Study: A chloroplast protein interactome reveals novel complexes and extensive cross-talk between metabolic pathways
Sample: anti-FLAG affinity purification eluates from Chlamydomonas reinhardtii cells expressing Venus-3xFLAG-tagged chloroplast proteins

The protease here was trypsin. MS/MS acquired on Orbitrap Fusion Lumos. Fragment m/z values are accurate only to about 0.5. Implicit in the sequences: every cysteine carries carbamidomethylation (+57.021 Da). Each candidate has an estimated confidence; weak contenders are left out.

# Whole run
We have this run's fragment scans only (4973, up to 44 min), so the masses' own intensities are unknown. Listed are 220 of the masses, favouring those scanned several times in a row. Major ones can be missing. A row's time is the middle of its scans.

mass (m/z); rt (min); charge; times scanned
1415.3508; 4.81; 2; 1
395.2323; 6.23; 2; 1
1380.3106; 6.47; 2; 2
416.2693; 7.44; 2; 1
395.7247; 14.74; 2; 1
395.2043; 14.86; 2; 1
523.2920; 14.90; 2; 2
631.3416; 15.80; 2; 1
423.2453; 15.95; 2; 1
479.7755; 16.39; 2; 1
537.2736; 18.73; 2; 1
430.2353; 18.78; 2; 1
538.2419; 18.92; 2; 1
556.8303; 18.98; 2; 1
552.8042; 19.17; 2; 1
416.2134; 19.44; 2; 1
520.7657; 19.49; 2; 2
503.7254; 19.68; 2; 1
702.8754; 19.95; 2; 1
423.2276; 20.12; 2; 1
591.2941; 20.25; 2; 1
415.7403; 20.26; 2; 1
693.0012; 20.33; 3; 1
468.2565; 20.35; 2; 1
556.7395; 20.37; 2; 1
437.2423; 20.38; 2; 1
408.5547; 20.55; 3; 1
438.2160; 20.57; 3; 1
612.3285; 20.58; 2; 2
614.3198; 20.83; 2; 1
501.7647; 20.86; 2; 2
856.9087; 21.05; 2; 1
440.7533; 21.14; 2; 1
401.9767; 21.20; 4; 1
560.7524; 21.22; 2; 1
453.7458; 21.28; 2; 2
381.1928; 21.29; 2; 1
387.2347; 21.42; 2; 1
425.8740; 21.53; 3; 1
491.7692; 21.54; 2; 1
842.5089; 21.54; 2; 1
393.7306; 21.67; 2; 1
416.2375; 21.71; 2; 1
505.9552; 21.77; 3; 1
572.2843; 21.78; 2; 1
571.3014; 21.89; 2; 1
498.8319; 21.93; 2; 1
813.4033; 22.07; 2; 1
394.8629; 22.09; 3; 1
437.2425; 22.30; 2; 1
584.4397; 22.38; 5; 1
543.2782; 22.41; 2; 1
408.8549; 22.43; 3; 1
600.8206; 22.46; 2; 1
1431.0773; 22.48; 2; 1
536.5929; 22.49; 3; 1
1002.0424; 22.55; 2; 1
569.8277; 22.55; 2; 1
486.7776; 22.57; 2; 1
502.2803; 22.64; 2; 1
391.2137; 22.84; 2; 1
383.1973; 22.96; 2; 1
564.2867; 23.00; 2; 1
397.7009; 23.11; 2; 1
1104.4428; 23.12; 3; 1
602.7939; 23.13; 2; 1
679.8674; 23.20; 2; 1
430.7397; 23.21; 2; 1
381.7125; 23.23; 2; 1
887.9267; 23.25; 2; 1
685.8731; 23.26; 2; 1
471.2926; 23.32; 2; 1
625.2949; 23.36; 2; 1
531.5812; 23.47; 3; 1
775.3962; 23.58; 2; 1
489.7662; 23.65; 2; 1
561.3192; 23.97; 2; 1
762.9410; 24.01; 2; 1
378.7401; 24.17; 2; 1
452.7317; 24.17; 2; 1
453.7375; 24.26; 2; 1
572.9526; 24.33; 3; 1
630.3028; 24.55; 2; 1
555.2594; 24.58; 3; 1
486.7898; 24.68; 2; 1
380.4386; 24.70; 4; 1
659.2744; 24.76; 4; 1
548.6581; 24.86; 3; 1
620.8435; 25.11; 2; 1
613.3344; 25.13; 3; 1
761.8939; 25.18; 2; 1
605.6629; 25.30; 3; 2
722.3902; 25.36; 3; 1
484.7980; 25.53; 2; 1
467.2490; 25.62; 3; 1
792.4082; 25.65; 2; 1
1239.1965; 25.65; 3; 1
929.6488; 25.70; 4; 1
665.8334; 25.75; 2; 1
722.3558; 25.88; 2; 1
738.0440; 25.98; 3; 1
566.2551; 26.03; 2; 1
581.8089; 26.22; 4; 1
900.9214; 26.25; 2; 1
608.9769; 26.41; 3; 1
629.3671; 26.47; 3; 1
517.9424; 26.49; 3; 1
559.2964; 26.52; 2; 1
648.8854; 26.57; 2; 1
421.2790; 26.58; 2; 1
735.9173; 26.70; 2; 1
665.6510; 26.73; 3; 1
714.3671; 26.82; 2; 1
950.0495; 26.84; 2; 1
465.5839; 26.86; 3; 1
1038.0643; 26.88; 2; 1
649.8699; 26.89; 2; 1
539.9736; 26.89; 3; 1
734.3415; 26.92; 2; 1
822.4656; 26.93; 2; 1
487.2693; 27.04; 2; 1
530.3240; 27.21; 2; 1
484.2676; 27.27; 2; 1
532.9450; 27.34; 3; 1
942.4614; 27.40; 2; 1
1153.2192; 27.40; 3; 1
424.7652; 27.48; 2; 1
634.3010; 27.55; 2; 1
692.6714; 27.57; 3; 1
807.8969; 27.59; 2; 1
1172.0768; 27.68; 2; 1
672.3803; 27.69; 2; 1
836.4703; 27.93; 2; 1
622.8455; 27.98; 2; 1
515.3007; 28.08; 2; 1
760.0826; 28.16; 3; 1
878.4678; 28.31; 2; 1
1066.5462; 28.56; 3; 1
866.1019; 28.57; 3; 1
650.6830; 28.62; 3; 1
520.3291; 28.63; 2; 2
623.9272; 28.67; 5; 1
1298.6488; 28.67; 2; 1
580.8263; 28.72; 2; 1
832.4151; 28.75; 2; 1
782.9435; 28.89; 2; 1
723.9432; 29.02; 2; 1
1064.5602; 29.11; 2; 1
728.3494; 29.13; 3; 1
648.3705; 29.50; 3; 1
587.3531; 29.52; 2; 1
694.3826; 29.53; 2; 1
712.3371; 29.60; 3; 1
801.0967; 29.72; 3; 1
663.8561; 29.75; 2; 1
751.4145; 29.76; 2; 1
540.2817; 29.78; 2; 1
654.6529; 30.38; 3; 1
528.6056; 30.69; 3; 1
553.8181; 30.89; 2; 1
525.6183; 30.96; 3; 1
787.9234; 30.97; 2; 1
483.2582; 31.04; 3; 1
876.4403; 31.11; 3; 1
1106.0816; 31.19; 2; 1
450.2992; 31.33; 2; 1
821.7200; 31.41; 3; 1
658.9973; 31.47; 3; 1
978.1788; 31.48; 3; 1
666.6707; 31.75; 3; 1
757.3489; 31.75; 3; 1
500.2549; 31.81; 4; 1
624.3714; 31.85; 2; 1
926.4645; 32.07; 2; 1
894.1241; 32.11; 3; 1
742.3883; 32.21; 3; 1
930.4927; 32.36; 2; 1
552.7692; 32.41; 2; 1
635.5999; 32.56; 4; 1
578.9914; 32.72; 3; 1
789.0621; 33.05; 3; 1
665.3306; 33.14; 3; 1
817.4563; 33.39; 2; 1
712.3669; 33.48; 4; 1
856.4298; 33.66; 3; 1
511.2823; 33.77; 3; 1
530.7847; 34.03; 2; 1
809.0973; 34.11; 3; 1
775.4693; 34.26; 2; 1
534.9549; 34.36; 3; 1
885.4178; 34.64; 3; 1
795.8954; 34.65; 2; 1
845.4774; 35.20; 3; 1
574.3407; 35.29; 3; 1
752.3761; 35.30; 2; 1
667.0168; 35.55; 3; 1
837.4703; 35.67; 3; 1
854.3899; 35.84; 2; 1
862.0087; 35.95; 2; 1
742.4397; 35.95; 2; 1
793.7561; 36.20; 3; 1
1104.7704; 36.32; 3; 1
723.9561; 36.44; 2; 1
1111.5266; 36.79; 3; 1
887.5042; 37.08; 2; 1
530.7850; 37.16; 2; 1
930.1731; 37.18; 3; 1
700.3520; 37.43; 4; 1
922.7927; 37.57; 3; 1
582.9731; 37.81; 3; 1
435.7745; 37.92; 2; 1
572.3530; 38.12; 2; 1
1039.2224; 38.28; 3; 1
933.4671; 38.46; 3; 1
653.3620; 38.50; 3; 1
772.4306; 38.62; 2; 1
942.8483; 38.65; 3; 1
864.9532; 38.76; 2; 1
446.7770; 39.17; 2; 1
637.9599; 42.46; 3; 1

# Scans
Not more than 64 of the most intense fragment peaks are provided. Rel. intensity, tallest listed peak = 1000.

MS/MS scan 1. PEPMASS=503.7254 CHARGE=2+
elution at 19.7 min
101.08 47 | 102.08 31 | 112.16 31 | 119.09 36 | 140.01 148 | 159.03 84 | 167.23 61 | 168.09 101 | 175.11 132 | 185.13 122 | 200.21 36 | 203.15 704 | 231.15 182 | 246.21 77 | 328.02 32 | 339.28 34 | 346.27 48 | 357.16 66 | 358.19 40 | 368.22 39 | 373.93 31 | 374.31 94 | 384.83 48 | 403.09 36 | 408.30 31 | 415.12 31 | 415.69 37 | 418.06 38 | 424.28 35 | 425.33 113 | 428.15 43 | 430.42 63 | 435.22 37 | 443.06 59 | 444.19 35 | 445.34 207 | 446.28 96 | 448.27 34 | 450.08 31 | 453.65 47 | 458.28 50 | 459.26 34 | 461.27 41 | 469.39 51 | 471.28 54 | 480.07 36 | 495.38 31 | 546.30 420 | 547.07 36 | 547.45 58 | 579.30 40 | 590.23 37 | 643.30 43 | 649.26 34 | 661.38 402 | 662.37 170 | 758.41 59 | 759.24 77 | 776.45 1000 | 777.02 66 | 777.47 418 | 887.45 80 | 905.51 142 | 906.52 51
Labelled peaks: 175.11 is y1+, 246.21 is y2+, 374.31 is y3+, 445.34 is y4+, 546.30 is y5+, 661.38 is y6+, 776.45 is y7+, 905.51 is y8+, 231.15 is b2+, 346.27 is b3+, 461.27 is b4+, 643.30 is y6-H2O+, 758.41 is y7-H2O+, 887.45 is y8-H2O+, 203.15 is a2+, 662.37 is y6+ iso1, 906.52 is y8+ iso1
Ranking:
* TEDDTAQAR | 99%
Protein: Uncharacterized protein (CHLRE_08g368500v5, A8J450)

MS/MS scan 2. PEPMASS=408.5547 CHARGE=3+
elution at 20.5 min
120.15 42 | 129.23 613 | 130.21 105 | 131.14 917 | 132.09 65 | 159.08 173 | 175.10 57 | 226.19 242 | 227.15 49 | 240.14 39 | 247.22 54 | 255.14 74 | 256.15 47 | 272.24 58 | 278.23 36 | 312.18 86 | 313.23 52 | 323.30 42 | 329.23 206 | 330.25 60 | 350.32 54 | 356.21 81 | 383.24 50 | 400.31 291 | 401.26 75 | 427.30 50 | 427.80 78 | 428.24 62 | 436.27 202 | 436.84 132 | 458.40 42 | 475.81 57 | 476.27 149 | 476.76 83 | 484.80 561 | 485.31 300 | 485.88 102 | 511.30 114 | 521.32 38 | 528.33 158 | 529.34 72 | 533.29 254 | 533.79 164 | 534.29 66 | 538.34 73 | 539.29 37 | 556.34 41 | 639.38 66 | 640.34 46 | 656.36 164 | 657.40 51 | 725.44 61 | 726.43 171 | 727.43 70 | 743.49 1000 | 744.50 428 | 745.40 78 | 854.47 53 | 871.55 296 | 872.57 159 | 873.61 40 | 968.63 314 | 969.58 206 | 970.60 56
Labelled peaks: 175.10 is y1+, 272.24 is y2+, 329.23 is y3+, 400.31 is y4+, 528.33 is y5+, 656.36 is y6+, 743.49 is y7+, 871.55 is y8+, 436.27 is y8++, 968.63 is y9+, 484.80 is y9++, 533.29 is y10++, 356.21 is y10+++, 159.08 is b2+, 476.76 is b10++, 312.18 is y3-NH3+, 383.24 is y4-NH3+, 511.30 is y5-NH3+, 639.38 is y6-NH3+, 725.44 is y7-H2O+, 726.43 is y7-NH3+, 854.47 is y8-NH3+, 131.14 is a2+, 401.26 is y4+ iso1, 529.34 is y5+ iso1, 657.40 is y6+ iso1, 727.43 is y7-NH3+ iso1, 744.50 is y7+ iso1, 872.57 is y8+ iso1, 969.58 is y9+ iso1
Ranking:
* SAPPKSQQAGPR | 99%
Protein: Nucleoplasmin-like domain-containing protein (CHLRE_12g551050v5, A0A2K3D658)

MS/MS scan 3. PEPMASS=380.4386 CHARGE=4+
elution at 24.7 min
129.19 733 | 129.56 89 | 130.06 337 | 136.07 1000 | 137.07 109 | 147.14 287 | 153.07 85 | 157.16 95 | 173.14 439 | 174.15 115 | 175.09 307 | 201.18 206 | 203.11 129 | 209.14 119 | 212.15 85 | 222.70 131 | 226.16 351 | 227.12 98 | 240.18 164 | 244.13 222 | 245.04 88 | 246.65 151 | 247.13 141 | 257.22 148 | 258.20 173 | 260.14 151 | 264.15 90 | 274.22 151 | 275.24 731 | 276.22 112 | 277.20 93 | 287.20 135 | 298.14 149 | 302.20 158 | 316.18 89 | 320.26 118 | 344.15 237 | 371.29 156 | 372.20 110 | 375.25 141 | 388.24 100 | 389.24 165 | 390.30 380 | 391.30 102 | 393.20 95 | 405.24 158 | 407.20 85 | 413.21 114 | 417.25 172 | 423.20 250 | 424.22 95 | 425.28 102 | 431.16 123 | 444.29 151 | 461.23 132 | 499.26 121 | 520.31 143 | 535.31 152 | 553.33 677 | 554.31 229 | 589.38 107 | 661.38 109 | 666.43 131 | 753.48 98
Labelled peaks: 147.14 is y1+, 275.24 is y2+, 390.30 is y3+, 553.33 is y4+, 666.43 is y5+, 753.48 is y6+, 260.14 is b2+, 423.20 is b3+, 212.15 is b3++, 520.31 is b4+, 129.19 is y1-H2O+, 257.22 is y2-H2O+, 258.20 is y2-NH3+, 535.31 is y4-H2O+, 405.24 is b3-H2O+, 136.07 is imm(Y), 391.30 is y3+ iso1, 424.22 is b3+ iso1, 554.31 is y4+ iso1
Ranking:
* MKYPMDSIYDKK | 99%
Protein: Small ribosomal subunit protein uS2c (rps2, A0A218N8X3)

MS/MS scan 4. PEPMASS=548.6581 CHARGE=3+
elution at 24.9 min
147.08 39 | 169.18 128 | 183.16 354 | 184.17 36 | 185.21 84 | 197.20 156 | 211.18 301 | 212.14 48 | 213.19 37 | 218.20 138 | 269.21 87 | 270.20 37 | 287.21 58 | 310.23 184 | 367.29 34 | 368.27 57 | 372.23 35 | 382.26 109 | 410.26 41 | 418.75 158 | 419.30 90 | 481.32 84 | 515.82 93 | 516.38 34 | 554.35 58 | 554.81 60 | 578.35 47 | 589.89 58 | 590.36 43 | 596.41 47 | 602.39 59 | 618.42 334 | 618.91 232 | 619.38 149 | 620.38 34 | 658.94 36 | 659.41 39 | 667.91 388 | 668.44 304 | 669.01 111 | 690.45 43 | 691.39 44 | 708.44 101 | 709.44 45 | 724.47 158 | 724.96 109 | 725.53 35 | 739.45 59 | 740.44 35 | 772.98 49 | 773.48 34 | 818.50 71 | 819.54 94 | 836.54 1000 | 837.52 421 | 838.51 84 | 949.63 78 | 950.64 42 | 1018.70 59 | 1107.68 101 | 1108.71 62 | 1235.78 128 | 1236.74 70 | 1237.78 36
Labelled peaks: 147.08 is y1+, 218.20 is y2+, 602.39 is y5+, 739.45 is y6+, 836.54 is y7+, 418.75 is y7++, 949.63 is y8+, 1107.68 is y10+, 554.35 is y10++, 589.89 is y11++, 1235.78 is y12+, 618.42 is y12++, 667.91 is y13++, 724.47 is y14++, 772.98 is y15++, 515.82 is y15+++, 197.20 is b2+, 310.23 is b3+, 269.21 is b6++, 818.50 is y7-H2O+, 819.54 is y7-NH3+, 658.94 is y13-H2O++, 169.18 is a2+, 837.52 is y7+ iso1, 950.64 is y8+ iso1, 1108.71 is y10+ iso1, 1236.74 is y12+ iso1
Ranking:
* VPLVGAGTIPHRVEAK | 99%
Protein: Uncharacterized protein (CHLRE_16g659950v5, A8J8M5)

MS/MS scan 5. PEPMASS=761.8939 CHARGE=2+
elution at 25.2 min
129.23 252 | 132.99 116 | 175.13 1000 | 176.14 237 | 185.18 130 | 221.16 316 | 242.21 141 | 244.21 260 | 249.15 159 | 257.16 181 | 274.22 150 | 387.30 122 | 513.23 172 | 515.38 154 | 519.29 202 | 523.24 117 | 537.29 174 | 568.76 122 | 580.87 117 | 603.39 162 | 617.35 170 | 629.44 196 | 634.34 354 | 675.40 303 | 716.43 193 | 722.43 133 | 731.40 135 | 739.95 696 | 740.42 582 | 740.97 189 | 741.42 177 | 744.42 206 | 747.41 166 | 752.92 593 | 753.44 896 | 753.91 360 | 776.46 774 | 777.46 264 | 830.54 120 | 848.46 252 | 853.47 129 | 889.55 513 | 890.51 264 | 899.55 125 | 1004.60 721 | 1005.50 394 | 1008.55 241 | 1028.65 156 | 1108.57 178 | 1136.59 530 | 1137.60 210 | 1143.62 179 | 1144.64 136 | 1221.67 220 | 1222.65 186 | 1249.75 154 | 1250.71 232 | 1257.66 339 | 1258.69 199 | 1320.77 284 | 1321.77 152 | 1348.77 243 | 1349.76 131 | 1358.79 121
Labelled peaks: 175.13 is y1+, 274.22 is y2+, 387.30 is y3+, 515.38 is y4+, 675.40 is y5+, 776.46 is y6+, 889.55 is y7+, 1004.60 is y8+, 580.87 is y9++, 249.15 is b2+, 519.29 is b4+, 634.34 is b5+, 747.41 is b6+, 848.46 is b7+, 1008.55 is b8+, 1136.59 is b9+, 1249.75 is b10+, 1348.77 is b11+, 257.16 is y2-NH3+, 1143.62 is y9-NH3+, 1257.66 is y10-NH3+, 617.35 is b5-NH3+, 830.54 is b7-H2O+, 221.16 is a2+, 1108.57 is a9+, 1221.67 is a10+, 1320.77 is a11+, 752.92 is p-H2O++, 777.46 is y6+ iso1, 890.51 is y7+ iso1, 1005.50 is y8+ iso1, 1137.60 is b9+ iso1, 1144.64 is y9-NH3+ iso1, 1258.69 is y10-NH3+ iso1, 1349.76 is b11+ iso1
Ranking:
* FTNRDITCQIVR | 99%
Protein: Large ribosomal subunit protein uL18 C-terminal eukaryotes domain-containing protein (CHLRE_14g621450v5, A8HP55)

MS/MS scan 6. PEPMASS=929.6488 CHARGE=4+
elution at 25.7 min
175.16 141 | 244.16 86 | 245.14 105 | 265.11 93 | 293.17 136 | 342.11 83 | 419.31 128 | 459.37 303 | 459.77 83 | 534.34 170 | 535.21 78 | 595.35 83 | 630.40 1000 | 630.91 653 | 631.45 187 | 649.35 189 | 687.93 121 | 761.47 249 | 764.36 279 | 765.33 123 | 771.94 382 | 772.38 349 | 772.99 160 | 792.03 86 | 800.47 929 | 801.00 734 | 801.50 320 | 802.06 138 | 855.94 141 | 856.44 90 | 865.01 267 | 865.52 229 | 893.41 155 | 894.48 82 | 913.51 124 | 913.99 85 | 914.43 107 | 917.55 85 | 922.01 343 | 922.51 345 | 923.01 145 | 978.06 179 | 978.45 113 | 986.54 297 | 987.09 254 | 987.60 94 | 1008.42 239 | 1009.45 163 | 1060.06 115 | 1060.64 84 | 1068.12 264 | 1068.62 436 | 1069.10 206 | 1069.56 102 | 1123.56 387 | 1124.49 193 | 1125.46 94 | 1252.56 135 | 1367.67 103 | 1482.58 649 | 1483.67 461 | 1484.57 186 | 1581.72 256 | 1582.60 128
Labelled peaks: 175.16 is y1+, 761.47 is y7+, 917.55 is y8+, 630.40 is y12++, 687.93 is y13++, 771.94 is y15++, 800.47 is y16++, 865.01 is y17++, 922.01 is y18++, 986.54 is y19++, 1068.12 is y20++, 419.31 is b3+, 534.34 is b4+, 649.35 is b5+, 764.36 is b6+, 893.41 is b7+, 1008.42 is b8+, 1123.56 is b9+, 1252.56 is b10+, 1367.67 is b11+, 1482.58 is b12+, 1581.72 is b13+, 855.94 is y17-H2O++, 535.21 is b4+ iso1, 765.33 is b6+ iso1, 894.48 is b7+ iso1, 1009.45 is b8+ iso1, 1124.49 is b9+ iso1, 1483.67 is b12+ iso1, 1582.60 is b13+ iso1
Ranking:
* RVYDDDEDDEDDVYENEGPADAGVDRPTSSLTR | 99%
Protein: Uncharacterized protein (CHLRE_07g350950v5, A0A2K3DLC4)

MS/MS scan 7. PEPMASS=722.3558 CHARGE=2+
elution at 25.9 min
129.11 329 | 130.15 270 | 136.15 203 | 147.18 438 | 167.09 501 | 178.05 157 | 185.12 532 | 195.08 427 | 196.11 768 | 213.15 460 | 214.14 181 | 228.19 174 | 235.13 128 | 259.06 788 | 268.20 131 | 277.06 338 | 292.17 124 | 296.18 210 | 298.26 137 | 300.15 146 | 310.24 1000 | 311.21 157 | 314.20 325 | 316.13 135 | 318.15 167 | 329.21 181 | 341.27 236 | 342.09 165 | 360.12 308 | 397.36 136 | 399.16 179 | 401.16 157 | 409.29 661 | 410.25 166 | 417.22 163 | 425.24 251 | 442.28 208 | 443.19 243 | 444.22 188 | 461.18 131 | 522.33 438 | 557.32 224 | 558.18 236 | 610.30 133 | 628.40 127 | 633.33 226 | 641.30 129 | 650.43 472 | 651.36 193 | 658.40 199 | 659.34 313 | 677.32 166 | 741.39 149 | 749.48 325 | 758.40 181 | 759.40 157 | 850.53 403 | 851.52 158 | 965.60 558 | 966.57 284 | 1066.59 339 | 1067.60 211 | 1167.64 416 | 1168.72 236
Labelled peaks: 147.18 is y1+, 310.24 is y2+, 409.29 is y3+, 522.33 is y4+, 650.43 is y5+, 749.48 is y6+, 850.53 is y7+, 965.60 is y8+, 1066.59 is y9+, 1167.64 is y10+, 277.06 is b2+, 129.11 is y1-H2O+, 292.17 is y2-H2O+, 633.33 is y5-NH3+, 259.06 is b2-H2O+, 360.12 is b3-H2O+, 461.18 is b4-H2O+, 677.32 is b6-H2O+, 136.15 is imm(Y), 410.25 is y3+ iso1, 651.36 is y5+ iso1, 851.52 is y7+ iso1, 966.57 is y8+ iso1, 1067.60 is y9+ iso1, 1168.72 is y10+ iso1
Ranking:
* EM(ox)TTDTVQIVYK | 99%
Protein: Sigma 54 modulation/S30EA ribosomal protein C-terminal domain-containing protein (CHLRE_05g237450v5, A0A2K3DSW0)

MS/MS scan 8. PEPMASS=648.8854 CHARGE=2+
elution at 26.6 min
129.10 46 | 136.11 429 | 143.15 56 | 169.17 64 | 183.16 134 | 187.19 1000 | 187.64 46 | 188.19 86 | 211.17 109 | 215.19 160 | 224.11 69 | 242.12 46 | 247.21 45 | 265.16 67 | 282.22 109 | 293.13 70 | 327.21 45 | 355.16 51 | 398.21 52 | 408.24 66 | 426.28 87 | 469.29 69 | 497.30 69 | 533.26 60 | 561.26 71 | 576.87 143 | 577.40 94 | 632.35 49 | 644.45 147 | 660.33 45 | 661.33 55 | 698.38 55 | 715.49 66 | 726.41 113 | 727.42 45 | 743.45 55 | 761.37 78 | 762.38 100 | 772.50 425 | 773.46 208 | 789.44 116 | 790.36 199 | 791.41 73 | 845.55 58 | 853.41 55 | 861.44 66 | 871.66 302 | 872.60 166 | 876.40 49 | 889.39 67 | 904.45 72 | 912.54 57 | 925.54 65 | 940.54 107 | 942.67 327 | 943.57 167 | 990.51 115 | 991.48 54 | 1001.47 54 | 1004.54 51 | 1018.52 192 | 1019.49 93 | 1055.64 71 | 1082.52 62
Labelled peaks: 644.45 is y5+, 715.49 is y6+, 772.50 is y7+, 871.66 is y8+, 942.67 is y9+, 1055.64 is y10+, 576.87 is y11++, 242.12 is b3+, 355.16 is b4+, 426.28 is b5+, 129.10 is y1-H2O+, 698.38 is y6-NH3+, 925.54 is y9-NH3+, 224.11 is b3-H2O+, 408.24 is b5-H2O+, 327.21 is a4+, 398.21 is a5+, 773.46 is y7+ iso1, 872.60 is y8+ iso1, 943.57 is y9+ iso1
Ranking:
* GSPLAVGAEIVRK | 99%
Protein: Mitochondrial substrate carrier protein (CHLRE_16g672650v5, A0A2K3CVN0)

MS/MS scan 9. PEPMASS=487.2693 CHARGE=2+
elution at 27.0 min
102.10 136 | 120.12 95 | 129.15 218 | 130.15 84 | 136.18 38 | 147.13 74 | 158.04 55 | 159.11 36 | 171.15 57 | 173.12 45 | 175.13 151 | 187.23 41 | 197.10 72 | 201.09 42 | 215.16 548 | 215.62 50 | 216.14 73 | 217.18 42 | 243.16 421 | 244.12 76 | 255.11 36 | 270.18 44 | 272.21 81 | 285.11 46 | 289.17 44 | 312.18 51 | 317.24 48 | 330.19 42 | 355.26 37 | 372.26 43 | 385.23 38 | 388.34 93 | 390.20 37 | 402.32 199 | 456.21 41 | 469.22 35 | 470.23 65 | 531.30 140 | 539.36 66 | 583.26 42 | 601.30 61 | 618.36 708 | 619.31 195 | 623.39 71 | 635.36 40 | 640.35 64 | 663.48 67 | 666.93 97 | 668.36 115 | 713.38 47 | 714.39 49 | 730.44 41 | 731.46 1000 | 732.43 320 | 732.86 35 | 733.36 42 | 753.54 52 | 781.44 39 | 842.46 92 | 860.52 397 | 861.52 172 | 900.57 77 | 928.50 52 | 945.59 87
Labelled peaks: 175.13 is y1+, 289.17 is y2+, 402.32 is y3+, 531.30 is y4+, 618.36 is y5+, 731.46 is y6+, 860.52 is y7+, 243.16 is b2+, 158.04 is y1-NH3+, 272.21 is y2-NH3+, 385.23 is y3-NH3+, 601.30 is y5-NH3+, 713.38 is y6-H2O+, 714.39 is y6-NH3+, 842.46 is y7-H2O+, 668.36 is b6-NH3+, 781.44 is b7-H2O+, 215.16 is a2+, 619.31 is y5+ iso1, 732.43 is y6+ iso1, 861.52 is y7+ iso1
Ranking:
* IEISELNR | 99%
Protein: Keratin, type II cytoskeletal 1 (KRT1, P04264, Homo sapiens) (or a close relative), a common contaminant

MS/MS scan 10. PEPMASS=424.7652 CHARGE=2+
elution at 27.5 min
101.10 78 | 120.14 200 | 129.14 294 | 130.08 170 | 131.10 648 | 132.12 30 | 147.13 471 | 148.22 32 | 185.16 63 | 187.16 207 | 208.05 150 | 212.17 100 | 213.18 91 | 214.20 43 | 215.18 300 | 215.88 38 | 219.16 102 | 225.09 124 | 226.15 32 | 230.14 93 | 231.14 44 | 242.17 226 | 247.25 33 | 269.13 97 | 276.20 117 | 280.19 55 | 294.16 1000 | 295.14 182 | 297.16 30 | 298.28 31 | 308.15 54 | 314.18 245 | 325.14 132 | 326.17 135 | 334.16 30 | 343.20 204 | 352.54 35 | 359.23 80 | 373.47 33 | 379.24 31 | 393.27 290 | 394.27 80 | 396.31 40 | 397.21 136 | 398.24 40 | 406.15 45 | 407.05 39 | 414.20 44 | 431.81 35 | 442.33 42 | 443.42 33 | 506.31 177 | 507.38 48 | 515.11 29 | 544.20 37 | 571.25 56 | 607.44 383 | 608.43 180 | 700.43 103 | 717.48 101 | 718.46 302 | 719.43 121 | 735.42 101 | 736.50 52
Labelled peaks: 147.13 is y1+, 294.16 is y2+, 393.27 is y3+, 506.31 is y4+, 607.44 is y5+, 735.42 is y6+, 242.17 is b2+, 343.20 is b3+, 129.14 is y1-H2O+, 276.20 is y2-H2O+, 717.48 is y6-H2O+, 718.46 is y6-NH3+, 225.09 is b2-NH3+, 325.14 is b3-H2O+, 326.17 is b3-NH3+, 120.14 is imm(F), 394.27 is y3+ iso1, 507.38 is y4+ iso1, 608.43 is y5+ iso1, 719.43 is y6-NH3+ iso1, 736.50 is y6+ iso1
Ranking:
* LQTLVFK | 99%
Protein: Uncharacterized protein (CHLRE_08g359750v5, A8JGF8)

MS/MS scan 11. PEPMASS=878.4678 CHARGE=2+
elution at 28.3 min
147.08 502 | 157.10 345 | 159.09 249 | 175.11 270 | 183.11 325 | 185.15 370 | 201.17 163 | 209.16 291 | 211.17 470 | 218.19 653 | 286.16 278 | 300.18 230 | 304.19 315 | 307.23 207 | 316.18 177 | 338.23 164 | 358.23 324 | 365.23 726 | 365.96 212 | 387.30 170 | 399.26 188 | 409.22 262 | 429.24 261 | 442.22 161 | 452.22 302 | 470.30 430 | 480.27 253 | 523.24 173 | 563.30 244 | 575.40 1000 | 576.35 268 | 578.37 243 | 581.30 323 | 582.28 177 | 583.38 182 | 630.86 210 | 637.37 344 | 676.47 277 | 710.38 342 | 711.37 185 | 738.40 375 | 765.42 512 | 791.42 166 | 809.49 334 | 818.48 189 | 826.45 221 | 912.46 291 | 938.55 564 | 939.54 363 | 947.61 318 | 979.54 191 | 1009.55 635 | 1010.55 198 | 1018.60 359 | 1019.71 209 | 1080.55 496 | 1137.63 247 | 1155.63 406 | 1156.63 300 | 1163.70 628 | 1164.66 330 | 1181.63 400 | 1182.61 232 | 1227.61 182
Labelled peaks: 147.08 is y1+, 218.19 is y2+, 365.23 is y3+, 575.40 is y5+, 676.47 is y6+, 818.48 is y8+, 947.61 is y9+, 1018.60 is y10+, 1155.63 is y11+, 578.37 is y11++, 185.15 is b2+, 300.18 is b3+, 387.30 is b4+, 738.40 is b7+, 809.49 is b8+, 938.55 is b9+, 1009.55 is b10+, 1080.55 is b11+, 1181.63 is b12+, 201.17 is y2-NH3+, 1137.63 is y11-H2O+, 470.30 is b5-H2O+, 583.38 is b6-H2O+, 791.42 is b8-H2O+, 157.10 is a2+, 710.38 is a7+, 576.35 is y5+ iso1, 939.54 is b9+ iso1, 1010.55 is b10+ iso1, 1019.71 is y10+ iso1, 1156.63 is y11+ iso1, 1182.61 is b12+ iso1
Ranking:
* ALDSTIHAEAATPLFAK | 99%
Protein: PB1 domain-containing protein (CHLRE_10g430501v5, A0A2K3D9U2)

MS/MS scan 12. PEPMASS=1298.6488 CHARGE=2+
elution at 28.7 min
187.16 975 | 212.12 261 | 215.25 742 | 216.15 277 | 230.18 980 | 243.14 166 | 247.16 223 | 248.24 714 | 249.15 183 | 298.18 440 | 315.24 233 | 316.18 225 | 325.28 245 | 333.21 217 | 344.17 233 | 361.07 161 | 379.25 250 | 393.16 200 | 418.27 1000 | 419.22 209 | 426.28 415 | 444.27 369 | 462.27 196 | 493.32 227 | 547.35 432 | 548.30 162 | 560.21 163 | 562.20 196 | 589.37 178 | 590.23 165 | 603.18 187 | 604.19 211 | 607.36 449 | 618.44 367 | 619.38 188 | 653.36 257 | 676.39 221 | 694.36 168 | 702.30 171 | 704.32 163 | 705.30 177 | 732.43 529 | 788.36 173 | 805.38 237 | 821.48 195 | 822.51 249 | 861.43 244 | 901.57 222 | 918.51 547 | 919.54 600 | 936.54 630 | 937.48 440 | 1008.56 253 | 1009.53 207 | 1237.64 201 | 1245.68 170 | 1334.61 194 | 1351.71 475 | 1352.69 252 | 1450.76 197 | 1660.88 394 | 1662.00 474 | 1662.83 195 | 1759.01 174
Labelled peaks: 248.24 is y2+, 418.27 is y4+, 547.35 is y5+, 618.44 is y6+, 732.43 is y7+, 861.43 is y8+, 1008.56 is y9+, 1237.64 is y11+, 1351.71 is y12+, 1450.76 is y13+, 1660.88 is y15+, 215.25 is b2+, 444.27 is b4+, 607.36 is b5+, 694.36 is b6+, 822.51 is b7+, 936.54 is b8+, 1245.68 is b11+, 230.18 is y2-H2O+, 1334.61 is y12-NH3+, 298.18 is b3-H2O+, 426.28 is b4-H2O+, 589.37 is b5-H2O+, 676.39 is b6-H2O+, 805.38 is b7-NH3+, 918.51 is b8-H2O+, 919.54 is b8-NH3+, 187.16 is a2+, 419.22 is y4+ iso1, 548.30 is y5+ iso1, 937.48 is b8+ iso1, 1009.53 is y9+ iso1, 1352.69 is y12+ iso1, 1662.00 is y15+ iso1
Ranking:
* TLTQYSKNPLVNNDFENAEGLTK | 99%
Protein: Small ribosomal subunit protein uS3c (rps3, Q08365)

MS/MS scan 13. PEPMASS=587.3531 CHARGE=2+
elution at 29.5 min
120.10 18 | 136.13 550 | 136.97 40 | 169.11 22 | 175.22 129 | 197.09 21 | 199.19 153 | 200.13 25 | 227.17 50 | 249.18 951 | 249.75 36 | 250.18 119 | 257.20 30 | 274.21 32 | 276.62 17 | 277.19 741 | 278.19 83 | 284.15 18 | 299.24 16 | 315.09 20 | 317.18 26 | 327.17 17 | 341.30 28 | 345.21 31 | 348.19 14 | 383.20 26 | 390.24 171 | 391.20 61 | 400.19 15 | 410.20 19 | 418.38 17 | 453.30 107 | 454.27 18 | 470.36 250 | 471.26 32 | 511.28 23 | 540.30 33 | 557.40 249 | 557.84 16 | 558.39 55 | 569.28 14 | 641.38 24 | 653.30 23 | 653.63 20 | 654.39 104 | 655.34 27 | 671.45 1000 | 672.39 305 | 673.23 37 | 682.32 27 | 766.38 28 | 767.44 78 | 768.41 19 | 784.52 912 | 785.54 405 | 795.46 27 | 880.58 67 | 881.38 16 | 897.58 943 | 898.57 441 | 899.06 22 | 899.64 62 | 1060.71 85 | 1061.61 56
Labelled peaks: 175.22 is y1+, 274.21 is y2+, 470.36 is y4+, 557.40 is y5+, 671.45 is y6+, 784.52 is y7+, 897.58 is y8+, 1060.71 is y9+, 277.19 is b2+, 390.24 is b3+, 257.20 is y2-NH3+, 453.30 is y4-NH3+, 540.30 is y5-NH3+, 654.39 is y6-NH3+, 767.44 is y7-NH3+, 880.58 is y8-NH3+, 249.18 is a2+, 136.13 is imm(Y), 391.20 is b3+ iso1, 454.27 is y4-NH3+ iso1, 471.26 is y4+ iso1, 655.34 is y6-NH3+ iso1, 672.39 is y6+ iso1, 768.41 is y7-NH3+ iso1, 785.54 is y7+ iso1, 881.38 is y8-NH3+ iso1, 898.57 is y8+ iso1, 1061.61 is y9+ iso1
Ranking:
* LYLINSPVVR | 99%
Protein: isoleucine--tRNA ligase (CHLRE_16g651750v5, A8J9F3)

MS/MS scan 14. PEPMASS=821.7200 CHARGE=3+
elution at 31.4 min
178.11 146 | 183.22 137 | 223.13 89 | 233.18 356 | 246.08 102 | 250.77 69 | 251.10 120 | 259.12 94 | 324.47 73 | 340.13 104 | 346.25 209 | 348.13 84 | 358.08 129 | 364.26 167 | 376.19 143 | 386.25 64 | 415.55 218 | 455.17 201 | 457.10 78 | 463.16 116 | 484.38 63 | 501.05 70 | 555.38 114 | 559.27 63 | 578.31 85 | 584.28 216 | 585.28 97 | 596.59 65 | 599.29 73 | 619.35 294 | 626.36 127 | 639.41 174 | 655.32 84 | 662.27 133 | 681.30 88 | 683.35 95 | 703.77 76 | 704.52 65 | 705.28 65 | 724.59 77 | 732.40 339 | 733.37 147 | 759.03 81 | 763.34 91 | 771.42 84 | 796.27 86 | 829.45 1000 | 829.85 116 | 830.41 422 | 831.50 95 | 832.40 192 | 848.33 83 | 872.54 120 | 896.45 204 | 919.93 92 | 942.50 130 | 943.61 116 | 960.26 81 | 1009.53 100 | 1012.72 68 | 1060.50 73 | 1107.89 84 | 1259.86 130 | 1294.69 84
Labelled peaks: 619.35 is y5+, 732.40 is y6+, 829.45 is y7+, 942.50 is y8+, 662.27 is y11++, 919.93 is y15++, 251.10 is b2+, 364.26 is b3+, 626.36 is b5+, 233.18 is b2-H2O+, 346.25 is b3-H2O+, 223.13 is a2+, 246.08 is y2+ or y4++, 733.37 is y6+ iso1
Ranking:
* YSLFDPCKEM(ox)AYIPLEDEVK | 90%
Protein: ADP,ATP carrier protein (CHLRE_08g358526v5, A8JID6)

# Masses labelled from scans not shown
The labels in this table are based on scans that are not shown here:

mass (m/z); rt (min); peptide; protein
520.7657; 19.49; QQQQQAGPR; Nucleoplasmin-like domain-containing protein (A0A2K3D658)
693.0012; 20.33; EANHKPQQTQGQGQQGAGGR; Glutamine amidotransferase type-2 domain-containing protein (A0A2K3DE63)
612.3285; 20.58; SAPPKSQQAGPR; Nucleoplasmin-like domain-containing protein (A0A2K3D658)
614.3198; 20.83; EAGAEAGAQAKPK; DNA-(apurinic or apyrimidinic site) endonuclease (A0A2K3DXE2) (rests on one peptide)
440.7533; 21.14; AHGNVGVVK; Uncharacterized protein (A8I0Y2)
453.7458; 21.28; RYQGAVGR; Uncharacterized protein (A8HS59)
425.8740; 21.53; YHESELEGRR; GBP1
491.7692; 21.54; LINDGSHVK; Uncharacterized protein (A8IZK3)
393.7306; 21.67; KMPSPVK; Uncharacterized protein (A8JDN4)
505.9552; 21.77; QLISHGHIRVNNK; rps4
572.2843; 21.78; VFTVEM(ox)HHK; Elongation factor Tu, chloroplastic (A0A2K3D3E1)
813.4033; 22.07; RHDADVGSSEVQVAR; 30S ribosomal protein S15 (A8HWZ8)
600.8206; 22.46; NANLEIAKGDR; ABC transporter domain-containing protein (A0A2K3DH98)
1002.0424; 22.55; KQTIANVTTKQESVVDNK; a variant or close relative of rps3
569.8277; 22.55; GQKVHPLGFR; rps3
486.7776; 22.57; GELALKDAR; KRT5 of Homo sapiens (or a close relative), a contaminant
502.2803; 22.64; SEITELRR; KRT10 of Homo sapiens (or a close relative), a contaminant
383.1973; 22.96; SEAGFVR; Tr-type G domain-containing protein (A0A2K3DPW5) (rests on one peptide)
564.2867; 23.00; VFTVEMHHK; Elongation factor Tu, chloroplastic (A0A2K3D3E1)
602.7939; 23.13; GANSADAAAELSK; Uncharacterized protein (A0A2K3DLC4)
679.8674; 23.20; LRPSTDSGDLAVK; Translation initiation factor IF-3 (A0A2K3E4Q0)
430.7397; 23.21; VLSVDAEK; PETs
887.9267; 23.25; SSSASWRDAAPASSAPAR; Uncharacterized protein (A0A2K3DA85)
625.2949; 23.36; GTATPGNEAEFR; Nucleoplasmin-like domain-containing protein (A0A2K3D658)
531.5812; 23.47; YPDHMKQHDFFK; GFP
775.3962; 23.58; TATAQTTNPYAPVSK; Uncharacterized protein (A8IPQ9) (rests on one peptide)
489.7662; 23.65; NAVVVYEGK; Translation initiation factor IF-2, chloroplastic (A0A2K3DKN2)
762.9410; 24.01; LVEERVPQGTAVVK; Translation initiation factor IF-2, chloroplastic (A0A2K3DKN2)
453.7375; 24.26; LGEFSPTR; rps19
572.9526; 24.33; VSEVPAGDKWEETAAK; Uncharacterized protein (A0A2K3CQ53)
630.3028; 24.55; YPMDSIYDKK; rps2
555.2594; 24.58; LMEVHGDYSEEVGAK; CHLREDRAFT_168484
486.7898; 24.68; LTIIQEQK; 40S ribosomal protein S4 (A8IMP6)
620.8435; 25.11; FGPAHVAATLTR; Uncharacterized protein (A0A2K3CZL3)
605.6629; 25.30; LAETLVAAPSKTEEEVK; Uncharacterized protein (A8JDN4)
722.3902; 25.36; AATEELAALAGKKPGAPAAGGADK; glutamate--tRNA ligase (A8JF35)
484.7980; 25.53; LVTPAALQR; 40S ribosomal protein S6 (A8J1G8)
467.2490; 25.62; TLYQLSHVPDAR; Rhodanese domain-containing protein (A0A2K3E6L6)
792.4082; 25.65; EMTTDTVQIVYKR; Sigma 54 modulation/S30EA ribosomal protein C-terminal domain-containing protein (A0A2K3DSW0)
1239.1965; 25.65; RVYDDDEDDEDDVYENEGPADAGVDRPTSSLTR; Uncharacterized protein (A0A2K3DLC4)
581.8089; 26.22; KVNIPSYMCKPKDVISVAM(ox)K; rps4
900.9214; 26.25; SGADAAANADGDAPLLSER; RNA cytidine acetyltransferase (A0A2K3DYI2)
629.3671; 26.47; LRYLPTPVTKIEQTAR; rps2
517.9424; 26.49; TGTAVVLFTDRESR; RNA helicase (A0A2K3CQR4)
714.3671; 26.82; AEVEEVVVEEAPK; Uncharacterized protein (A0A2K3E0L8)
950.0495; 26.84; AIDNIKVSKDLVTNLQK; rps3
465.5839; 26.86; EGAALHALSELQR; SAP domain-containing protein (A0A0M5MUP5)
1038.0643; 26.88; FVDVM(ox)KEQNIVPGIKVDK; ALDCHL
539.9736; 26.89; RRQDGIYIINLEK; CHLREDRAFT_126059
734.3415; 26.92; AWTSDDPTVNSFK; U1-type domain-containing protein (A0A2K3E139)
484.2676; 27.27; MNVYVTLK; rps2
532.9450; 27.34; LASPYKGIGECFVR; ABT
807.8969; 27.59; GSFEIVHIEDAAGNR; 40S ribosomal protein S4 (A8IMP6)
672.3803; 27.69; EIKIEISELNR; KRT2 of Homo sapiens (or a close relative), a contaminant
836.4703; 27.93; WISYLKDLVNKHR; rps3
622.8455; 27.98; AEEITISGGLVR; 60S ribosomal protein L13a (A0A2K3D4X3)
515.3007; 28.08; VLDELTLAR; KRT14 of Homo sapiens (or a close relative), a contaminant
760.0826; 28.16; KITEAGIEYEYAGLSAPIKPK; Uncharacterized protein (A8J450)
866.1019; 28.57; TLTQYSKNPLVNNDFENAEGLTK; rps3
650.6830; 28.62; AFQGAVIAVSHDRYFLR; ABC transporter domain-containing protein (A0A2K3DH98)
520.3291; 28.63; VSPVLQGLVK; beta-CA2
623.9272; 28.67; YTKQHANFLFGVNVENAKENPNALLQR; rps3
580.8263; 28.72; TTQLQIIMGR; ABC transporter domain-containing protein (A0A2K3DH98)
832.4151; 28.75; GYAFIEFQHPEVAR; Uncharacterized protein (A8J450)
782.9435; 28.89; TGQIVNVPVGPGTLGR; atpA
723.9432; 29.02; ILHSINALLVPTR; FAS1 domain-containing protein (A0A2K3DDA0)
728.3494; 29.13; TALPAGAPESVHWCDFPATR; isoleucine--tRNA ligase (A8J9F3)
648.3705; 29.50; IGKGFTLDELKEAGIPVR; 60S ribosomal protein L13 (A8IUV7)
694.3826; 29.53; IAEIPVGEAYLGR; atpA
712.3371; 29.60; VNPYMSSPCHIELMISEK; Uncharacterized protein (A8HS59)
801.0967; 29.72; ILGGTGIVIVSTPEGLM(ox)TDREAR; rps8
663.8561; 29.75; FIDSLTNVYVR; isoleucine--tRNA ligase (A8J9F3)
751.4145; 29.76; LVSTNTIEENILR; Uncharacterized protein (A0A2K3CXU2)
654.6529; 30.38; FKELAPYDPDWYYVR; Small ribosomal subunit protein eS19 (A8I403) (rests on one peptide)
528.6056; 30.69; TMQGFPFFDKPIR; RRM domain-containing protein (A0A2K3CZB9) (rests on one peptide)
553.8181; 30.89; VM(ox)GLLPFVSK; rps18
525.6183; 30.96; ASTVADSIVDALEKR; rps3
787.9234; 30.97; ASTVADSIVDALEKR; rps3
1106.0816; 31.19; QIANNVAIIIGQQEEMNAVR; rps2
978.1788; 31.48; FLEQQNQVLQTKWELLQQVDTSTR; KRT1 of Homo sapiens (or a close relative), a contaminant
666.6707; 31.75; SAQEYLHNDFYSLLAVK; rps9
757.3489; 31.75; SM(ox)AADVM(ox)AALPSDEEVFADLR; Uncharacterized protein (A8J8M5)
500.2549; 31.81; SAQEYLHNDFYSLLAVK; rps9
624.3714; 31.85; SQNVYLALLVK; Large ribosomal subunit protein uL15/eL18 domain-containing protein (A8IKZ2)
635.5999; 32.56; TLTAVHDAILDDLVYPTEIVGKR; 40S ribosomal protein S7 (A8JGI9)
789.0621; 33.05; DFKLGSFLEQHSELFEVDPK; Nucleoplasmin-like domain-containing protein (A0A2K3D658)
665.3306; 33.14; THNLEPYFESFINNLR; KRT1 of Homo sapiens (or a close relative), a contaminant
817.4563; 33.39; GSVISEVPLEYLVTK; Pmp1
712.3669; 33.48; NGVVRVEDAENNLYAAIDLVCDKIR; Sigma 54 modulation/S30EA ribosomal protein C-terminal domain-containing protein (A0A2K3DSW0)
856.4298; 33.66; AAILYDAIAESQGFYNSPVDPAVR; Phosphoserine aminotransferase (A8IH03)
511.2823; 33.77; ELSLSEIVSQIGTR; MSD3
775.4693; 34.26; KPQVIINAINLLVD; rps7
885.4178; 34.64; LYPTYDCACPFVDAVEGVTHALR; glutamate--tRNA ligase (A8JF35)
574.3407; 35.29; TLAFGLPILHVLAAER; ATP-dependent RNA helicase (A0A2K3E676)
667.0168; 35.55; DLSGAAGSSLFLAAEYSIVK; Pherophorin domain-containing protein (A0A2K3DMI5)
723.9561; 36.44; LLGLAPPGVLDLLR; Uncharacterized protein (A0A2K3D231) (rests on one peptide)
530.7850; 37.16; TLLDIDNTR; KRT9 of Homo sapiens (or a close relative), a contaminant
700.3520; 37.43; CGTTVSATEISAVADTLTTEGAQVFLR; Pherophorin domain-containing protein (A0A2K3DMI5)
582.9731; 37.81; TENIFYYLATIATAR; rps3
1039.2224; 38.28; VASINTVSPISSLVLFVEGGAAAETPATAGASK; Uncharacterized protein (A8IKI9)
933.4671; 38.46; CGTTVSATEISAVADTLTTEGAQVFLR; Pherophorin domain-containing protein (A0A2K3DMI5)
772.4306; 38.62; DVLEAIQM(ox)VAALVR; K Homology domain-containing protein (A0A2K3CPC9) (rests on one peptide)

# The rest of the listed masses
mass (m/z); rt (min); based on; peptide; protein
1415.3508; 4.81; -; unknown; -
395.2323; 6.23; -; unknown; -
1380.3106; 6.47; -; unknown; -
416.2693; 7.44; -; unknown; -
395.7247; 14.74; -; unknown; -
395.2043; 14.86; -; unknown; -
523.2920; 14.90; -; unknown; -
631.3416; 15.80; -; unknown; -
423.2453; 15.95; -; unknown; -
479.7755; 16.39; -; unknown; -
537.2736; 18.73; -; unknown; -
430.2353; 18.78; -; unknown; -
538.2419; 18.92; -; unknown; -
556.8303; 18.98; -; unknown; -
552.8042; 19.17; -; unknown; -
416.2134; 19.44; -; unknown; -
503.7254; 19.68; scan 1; TEDDTAQAR; Uncharacterized protein (A8J450)
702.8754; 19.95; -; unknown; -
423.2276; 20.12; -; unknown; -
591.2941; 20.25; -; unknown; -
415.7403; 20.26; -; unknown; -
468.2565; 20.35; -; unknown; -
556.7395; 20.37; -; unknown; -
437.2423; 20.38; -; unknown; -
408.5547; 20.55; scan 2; SAPPKSQQAGPR; Nucleoplasmin-like domain-containing protein (A0A2K3D658)
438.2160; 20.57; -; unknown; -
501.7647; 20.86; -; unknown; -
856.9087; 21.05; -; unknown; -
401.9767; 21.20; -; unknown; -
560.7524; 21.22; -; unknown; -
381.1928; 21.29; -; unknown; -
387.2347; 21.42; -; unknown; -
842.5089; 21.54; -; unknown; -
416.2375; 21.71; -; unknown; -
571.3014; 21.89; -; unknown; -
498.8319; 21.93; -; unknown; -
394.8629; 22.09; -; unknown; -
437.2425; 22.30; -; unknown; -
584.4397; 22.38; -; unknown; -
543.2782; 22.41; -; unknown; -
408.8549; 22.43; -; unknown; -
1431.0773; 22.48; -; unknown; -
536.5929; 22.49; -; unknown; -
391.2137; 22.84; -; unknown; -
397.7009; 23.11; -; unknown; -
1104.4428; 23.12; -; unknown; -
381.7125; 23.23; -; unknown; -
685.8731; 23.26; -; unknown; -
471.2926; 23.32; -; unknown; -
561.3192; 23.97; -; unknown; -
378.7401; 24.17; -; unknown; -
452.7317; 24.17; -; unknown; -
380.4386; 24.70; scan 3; MKYPMDSIYDKK; rps2
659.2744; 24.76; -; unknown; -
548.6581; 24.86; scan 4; VPLVGAGTIPHRVEAK; Uncharacterized protein (A8J8M5)
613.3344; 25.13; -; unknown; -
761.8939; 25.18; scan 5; FTNRDITCQIVR; Large ribosomal subunit protein uL18 C-terminal eukaryotes domain-containing protein (A8HP55)
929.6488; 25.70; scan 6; RVYDDDEDDEDDVYENEGPADAGVDRPTSSLTR; Uncharacterized protein (A0A2K3DLC4)
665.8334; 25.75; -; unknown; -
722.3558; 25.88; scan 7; EM(ox)TTDTVQIVYK; Sigma 54 modulation/S30EA ribosomal protein C-terminal domain-containing protein (A0A2K3DSW0)
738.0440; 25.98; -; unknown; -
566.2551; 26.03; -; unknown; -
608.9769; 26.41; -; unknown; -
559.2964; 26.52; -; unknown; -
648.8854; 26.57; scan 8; GSPLAVGAEIVRK; Mitochondrial substrate carrier protein (A0A2K3CVN0)
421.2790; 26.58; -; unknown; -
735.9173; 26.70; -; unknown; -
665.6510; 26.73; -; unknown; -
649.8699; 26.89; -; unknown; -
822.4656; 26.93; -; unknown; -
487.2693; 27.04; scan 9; IEISELNR; KRT1 of Homo sapiens (or a close relative), a contaminant
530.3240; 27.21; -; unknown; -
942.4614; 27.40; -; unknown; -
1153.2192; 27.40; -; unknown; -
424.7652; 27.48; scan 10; LQTLVFK; Uncharacterized protein (A8JGF8)
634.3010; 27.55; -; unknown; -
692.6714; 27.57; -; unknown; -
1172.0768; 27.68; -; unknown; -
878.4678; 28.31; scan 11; ALDSTIHAEAATPLFAK; PB1 domain-containing protein (A0A2K3D9U2)
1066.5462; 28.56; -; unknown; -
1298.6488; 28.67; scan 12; TLTQYSKNPLVNNDFENAEGLTK; rps3
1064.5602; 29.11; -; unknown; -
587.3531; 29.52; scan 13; LYLINSPVVR; isoleucine--tRNA ligase (A8J9F3)
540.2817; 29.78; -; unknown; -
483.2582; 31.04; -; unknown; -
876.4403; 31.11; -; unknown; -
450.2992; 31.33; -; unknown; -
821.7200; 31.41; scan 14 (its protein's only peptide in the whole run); YSLFDPCKEM(ox)AYIPLEDEVK; ADP,ATP carrier protein (A8JID6) (rests on one peptide)
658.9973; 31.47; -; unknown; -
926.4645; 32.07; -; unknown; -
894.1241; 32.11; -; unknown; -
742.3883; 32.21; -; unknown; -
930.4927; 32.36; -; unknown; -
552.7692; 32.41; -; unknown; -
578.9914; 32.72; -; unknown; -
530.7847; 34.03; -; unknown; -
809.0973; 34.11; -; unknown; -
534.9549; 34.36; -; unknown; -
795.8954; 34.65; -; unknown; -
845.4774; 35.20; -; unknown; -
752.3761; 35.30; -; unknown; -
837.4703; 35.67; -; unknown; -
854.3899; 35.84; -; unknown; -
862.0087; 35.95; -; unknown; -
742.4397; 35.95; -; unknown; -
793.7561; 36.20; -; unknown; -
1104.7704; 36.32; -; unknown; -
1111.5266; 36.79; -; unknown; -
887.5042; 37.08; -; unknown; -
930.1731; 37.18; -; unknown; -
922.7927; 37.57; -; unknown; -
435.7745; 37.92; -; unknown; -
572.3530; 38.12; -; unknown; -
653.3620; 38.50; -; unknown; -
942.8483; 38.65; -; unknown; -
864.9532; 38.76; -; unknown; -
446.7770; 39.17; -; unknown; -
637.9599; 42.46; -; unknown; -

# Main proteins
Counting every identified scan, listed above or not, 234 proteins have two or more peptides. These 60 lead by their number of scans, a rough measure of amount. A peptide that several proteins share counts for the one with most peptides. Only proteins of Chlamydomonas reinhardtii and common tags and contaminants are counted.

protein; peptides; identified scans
Small ribosomal subunit protein uS2c (rps2, A0A218N8X3); 118; 215
Small ribosomal subunit protein uS3c (rps3, Q08365); 105; 174
Keratin, type II cytoskeletal 1 (KRT1, P04264, Homo sapiens), a common contaminant; 45; 80
Small ribosomal subunit protein uS4c (rps4, P48270); 34; 71
Pherophorin domain-containing protein (CHLRE_06g258800v5, A0A2K3DMI5); 33; 59
Keratin, type I cytoskeletal 9 (KRT9, P35527, Homo sapiens), a common contaminant; 36; 58
Uncharacterized protein (CHLRE_16g659950v5, A8J8M5); 33; 56
Nucleoplasmin-like domain-containing protein (CHLRE_12g551050v5, A0A2K3D658); 27; 48
Ribosomal protein S1 homologue (S1, Q70DX8); 29; 46
Translation initiation factor IF-2, chloroplastic (CHLRE_07g341850v5, A0A2K3DKN2); 29; 41
Sigma 54 modulation/S30EA ribosomal protein C-terminal domain-containing protein (CHLRE_05g237450v5, A0A2K3DSW0); 21; 37
ABC transporter domain-containing protein (CHLRE_08g372250v5, A0A2K3DH98); 26; 35
isoleucine--tRNA ligase (CHLRE_16g651750v5, A8J9F3); 28; 34
Elongation factor Tu, chloroplastic (CHLRE_12g498600v5, A0A2K3D3E1); 26; 34
Small ribosomal subunit protein uS9c (rps9, O20029); 19; 33
Keratin, type I cytoskeletal 10 (KRT10, P13645, Homo sapiens), a common contaminant; 28; 32
Keratin, type II cytoskeletal 2 epidermal (KRT2, P35908, Homo sapiens), a common contaminant; 27; 31
Hornerin (HRNR, Q86YZ3, Homo sapiens), a common contaminant; 22; 31
Trypsin (P00761, Sus scrofa), a common contaminant; 9; 30
glutamate--tRNA ligase (CHLRE_11g467547v5, A8JF35); 24; 29
Uncharacterized protein (CHLRE_12g494750v5, A8JDN4); 17; 29
Green fluorescent protein (GFP, P42212, Aequorea victoria); 13; 29
Small ribosomal subunit protein uS7c (rps7, P48267); 18; 27
Uncharacterized protein (CHLRE_07g350950v5, A0A2K3DLC4); 17; 27
VOC domain-containing protein (CHLRE_09g400293v5, A0A2K3DEY0); 19; 26
PROP1-like PPR domain-containing protein (CHLRE_06g298300v5, A0A2K3DQS0); 21; 25
RNA helicase (CHLRE_17g727700v5, A0A2K3CQR4); 20; 25
Small ribosomal subunit protein uS8c (rps8, P59775); 13; 25
Polyprotein of EF-Ts, chloroplastic (PETs, A8J637); 13; 23
Small ribosomal subunit protein bS18c (rps18, O20032); 11; 23
Fructose-bisphosphate aldolase 1, chloroplastic (ALDCHL, Q42690); 15; 22
30S ribosomal protein S15 (CHLRE_06g264300v5, A8HWZ8); 15; 22
Uncharacterized protein (CHLRE_14g618860v5, A0A2K3CXU2); 18; 21
Small ribosomal subunit protein eS1 (CHLREDRAFT_168484, A8HS48); 17; 21
60S ribosomal protein L7 (CHLRE_12g537800v5, A0A2K3D598); 16; 21
FAS1 domain-containing protein (CHLRE_09g394200v5, A0A2K3DDA0); 17; 19
40S ribosomal protein S6 (CHLRE_09g400650v5, A8J1G8); 14; 19
CHRD domain-containing protein (CHLRE_12g533150v5, A8IVS3); 9; 19
Glyceraldehyde-3-phosphate dehydrogenase A, chloroplastic (GAPA, P50362); 16; 18
ATP synthase subunit alpha (atpA, Q96550); 16; 18
Large ribosomal subunit protein uL4 C-terminal domain-containing protein (CHLRE_09g397697v5, A8J0I0); 13; 18
Keratin, type II cytoskeletal 5 (KRT5, P13647, Homo sapiens), a common contaminant; 15; 17
Keratin, type I cytoskeletal 14 (KRT14, P02533, Homo sapiens), a common contaminant; 14; 17
30S ribosomal protein 3, chloroplastic (CHLRE_02g083950v5, A8I8A3); 13; 17
Uncharacterized protein (CHLRE_12g493950v5, A8JDP6); 13; 16
40S ribosomal protein S4 (CHLRE_06g308250v5, A8IMP6); 12; 16
Uncharacterized protein (CHLRE_09g406600v5, A8J7S1); 10; 16
Small ribosomal subunit protein uS14c (rps14, Q9GGE2); 9; 14
30S ribosomal protein S16, chloroplastic (CHLRE_12g494450v5, A8JDN8); 9; 14
Uncharacterized protein (CHLRE_10g417700v5, A8ID84); 12; 13
40S ribosomal protein S3 (CHLRE_02g102250v5, A0A2K3E2C7); 11; 13
Elongation factor Tu, chloroplastic (CHLRE_02g098450v5, A8I232); 9; 13
60S ribosomal protein L7a (CHLRE_12g529651v5, A0A2K3D4Q4); 9; 13
Autolysin (P31178); 11; 12
Translation initiation factor IF-3 (CHLRE_01g001550v5, A0A2K3E4Q0); 11; 12
Uncharacterized protein (CHLRE_12g509750v5, A8IKI9); 10; 12
Uncharacterized protein (CHLRE_08g368500v5, A8J450); 10; 12
Small ribosomal subunit protein uS10 domain-containing protein (CHLRE_03g195650v5, A8IWQ1); 8; 12
Chlorophyll a-b binding protein CP29 (Lhcb4, Q93WD2); 10; 11
Ribosomal protein (CHLRE_02g088900v5, A8I8Z4); 10; 11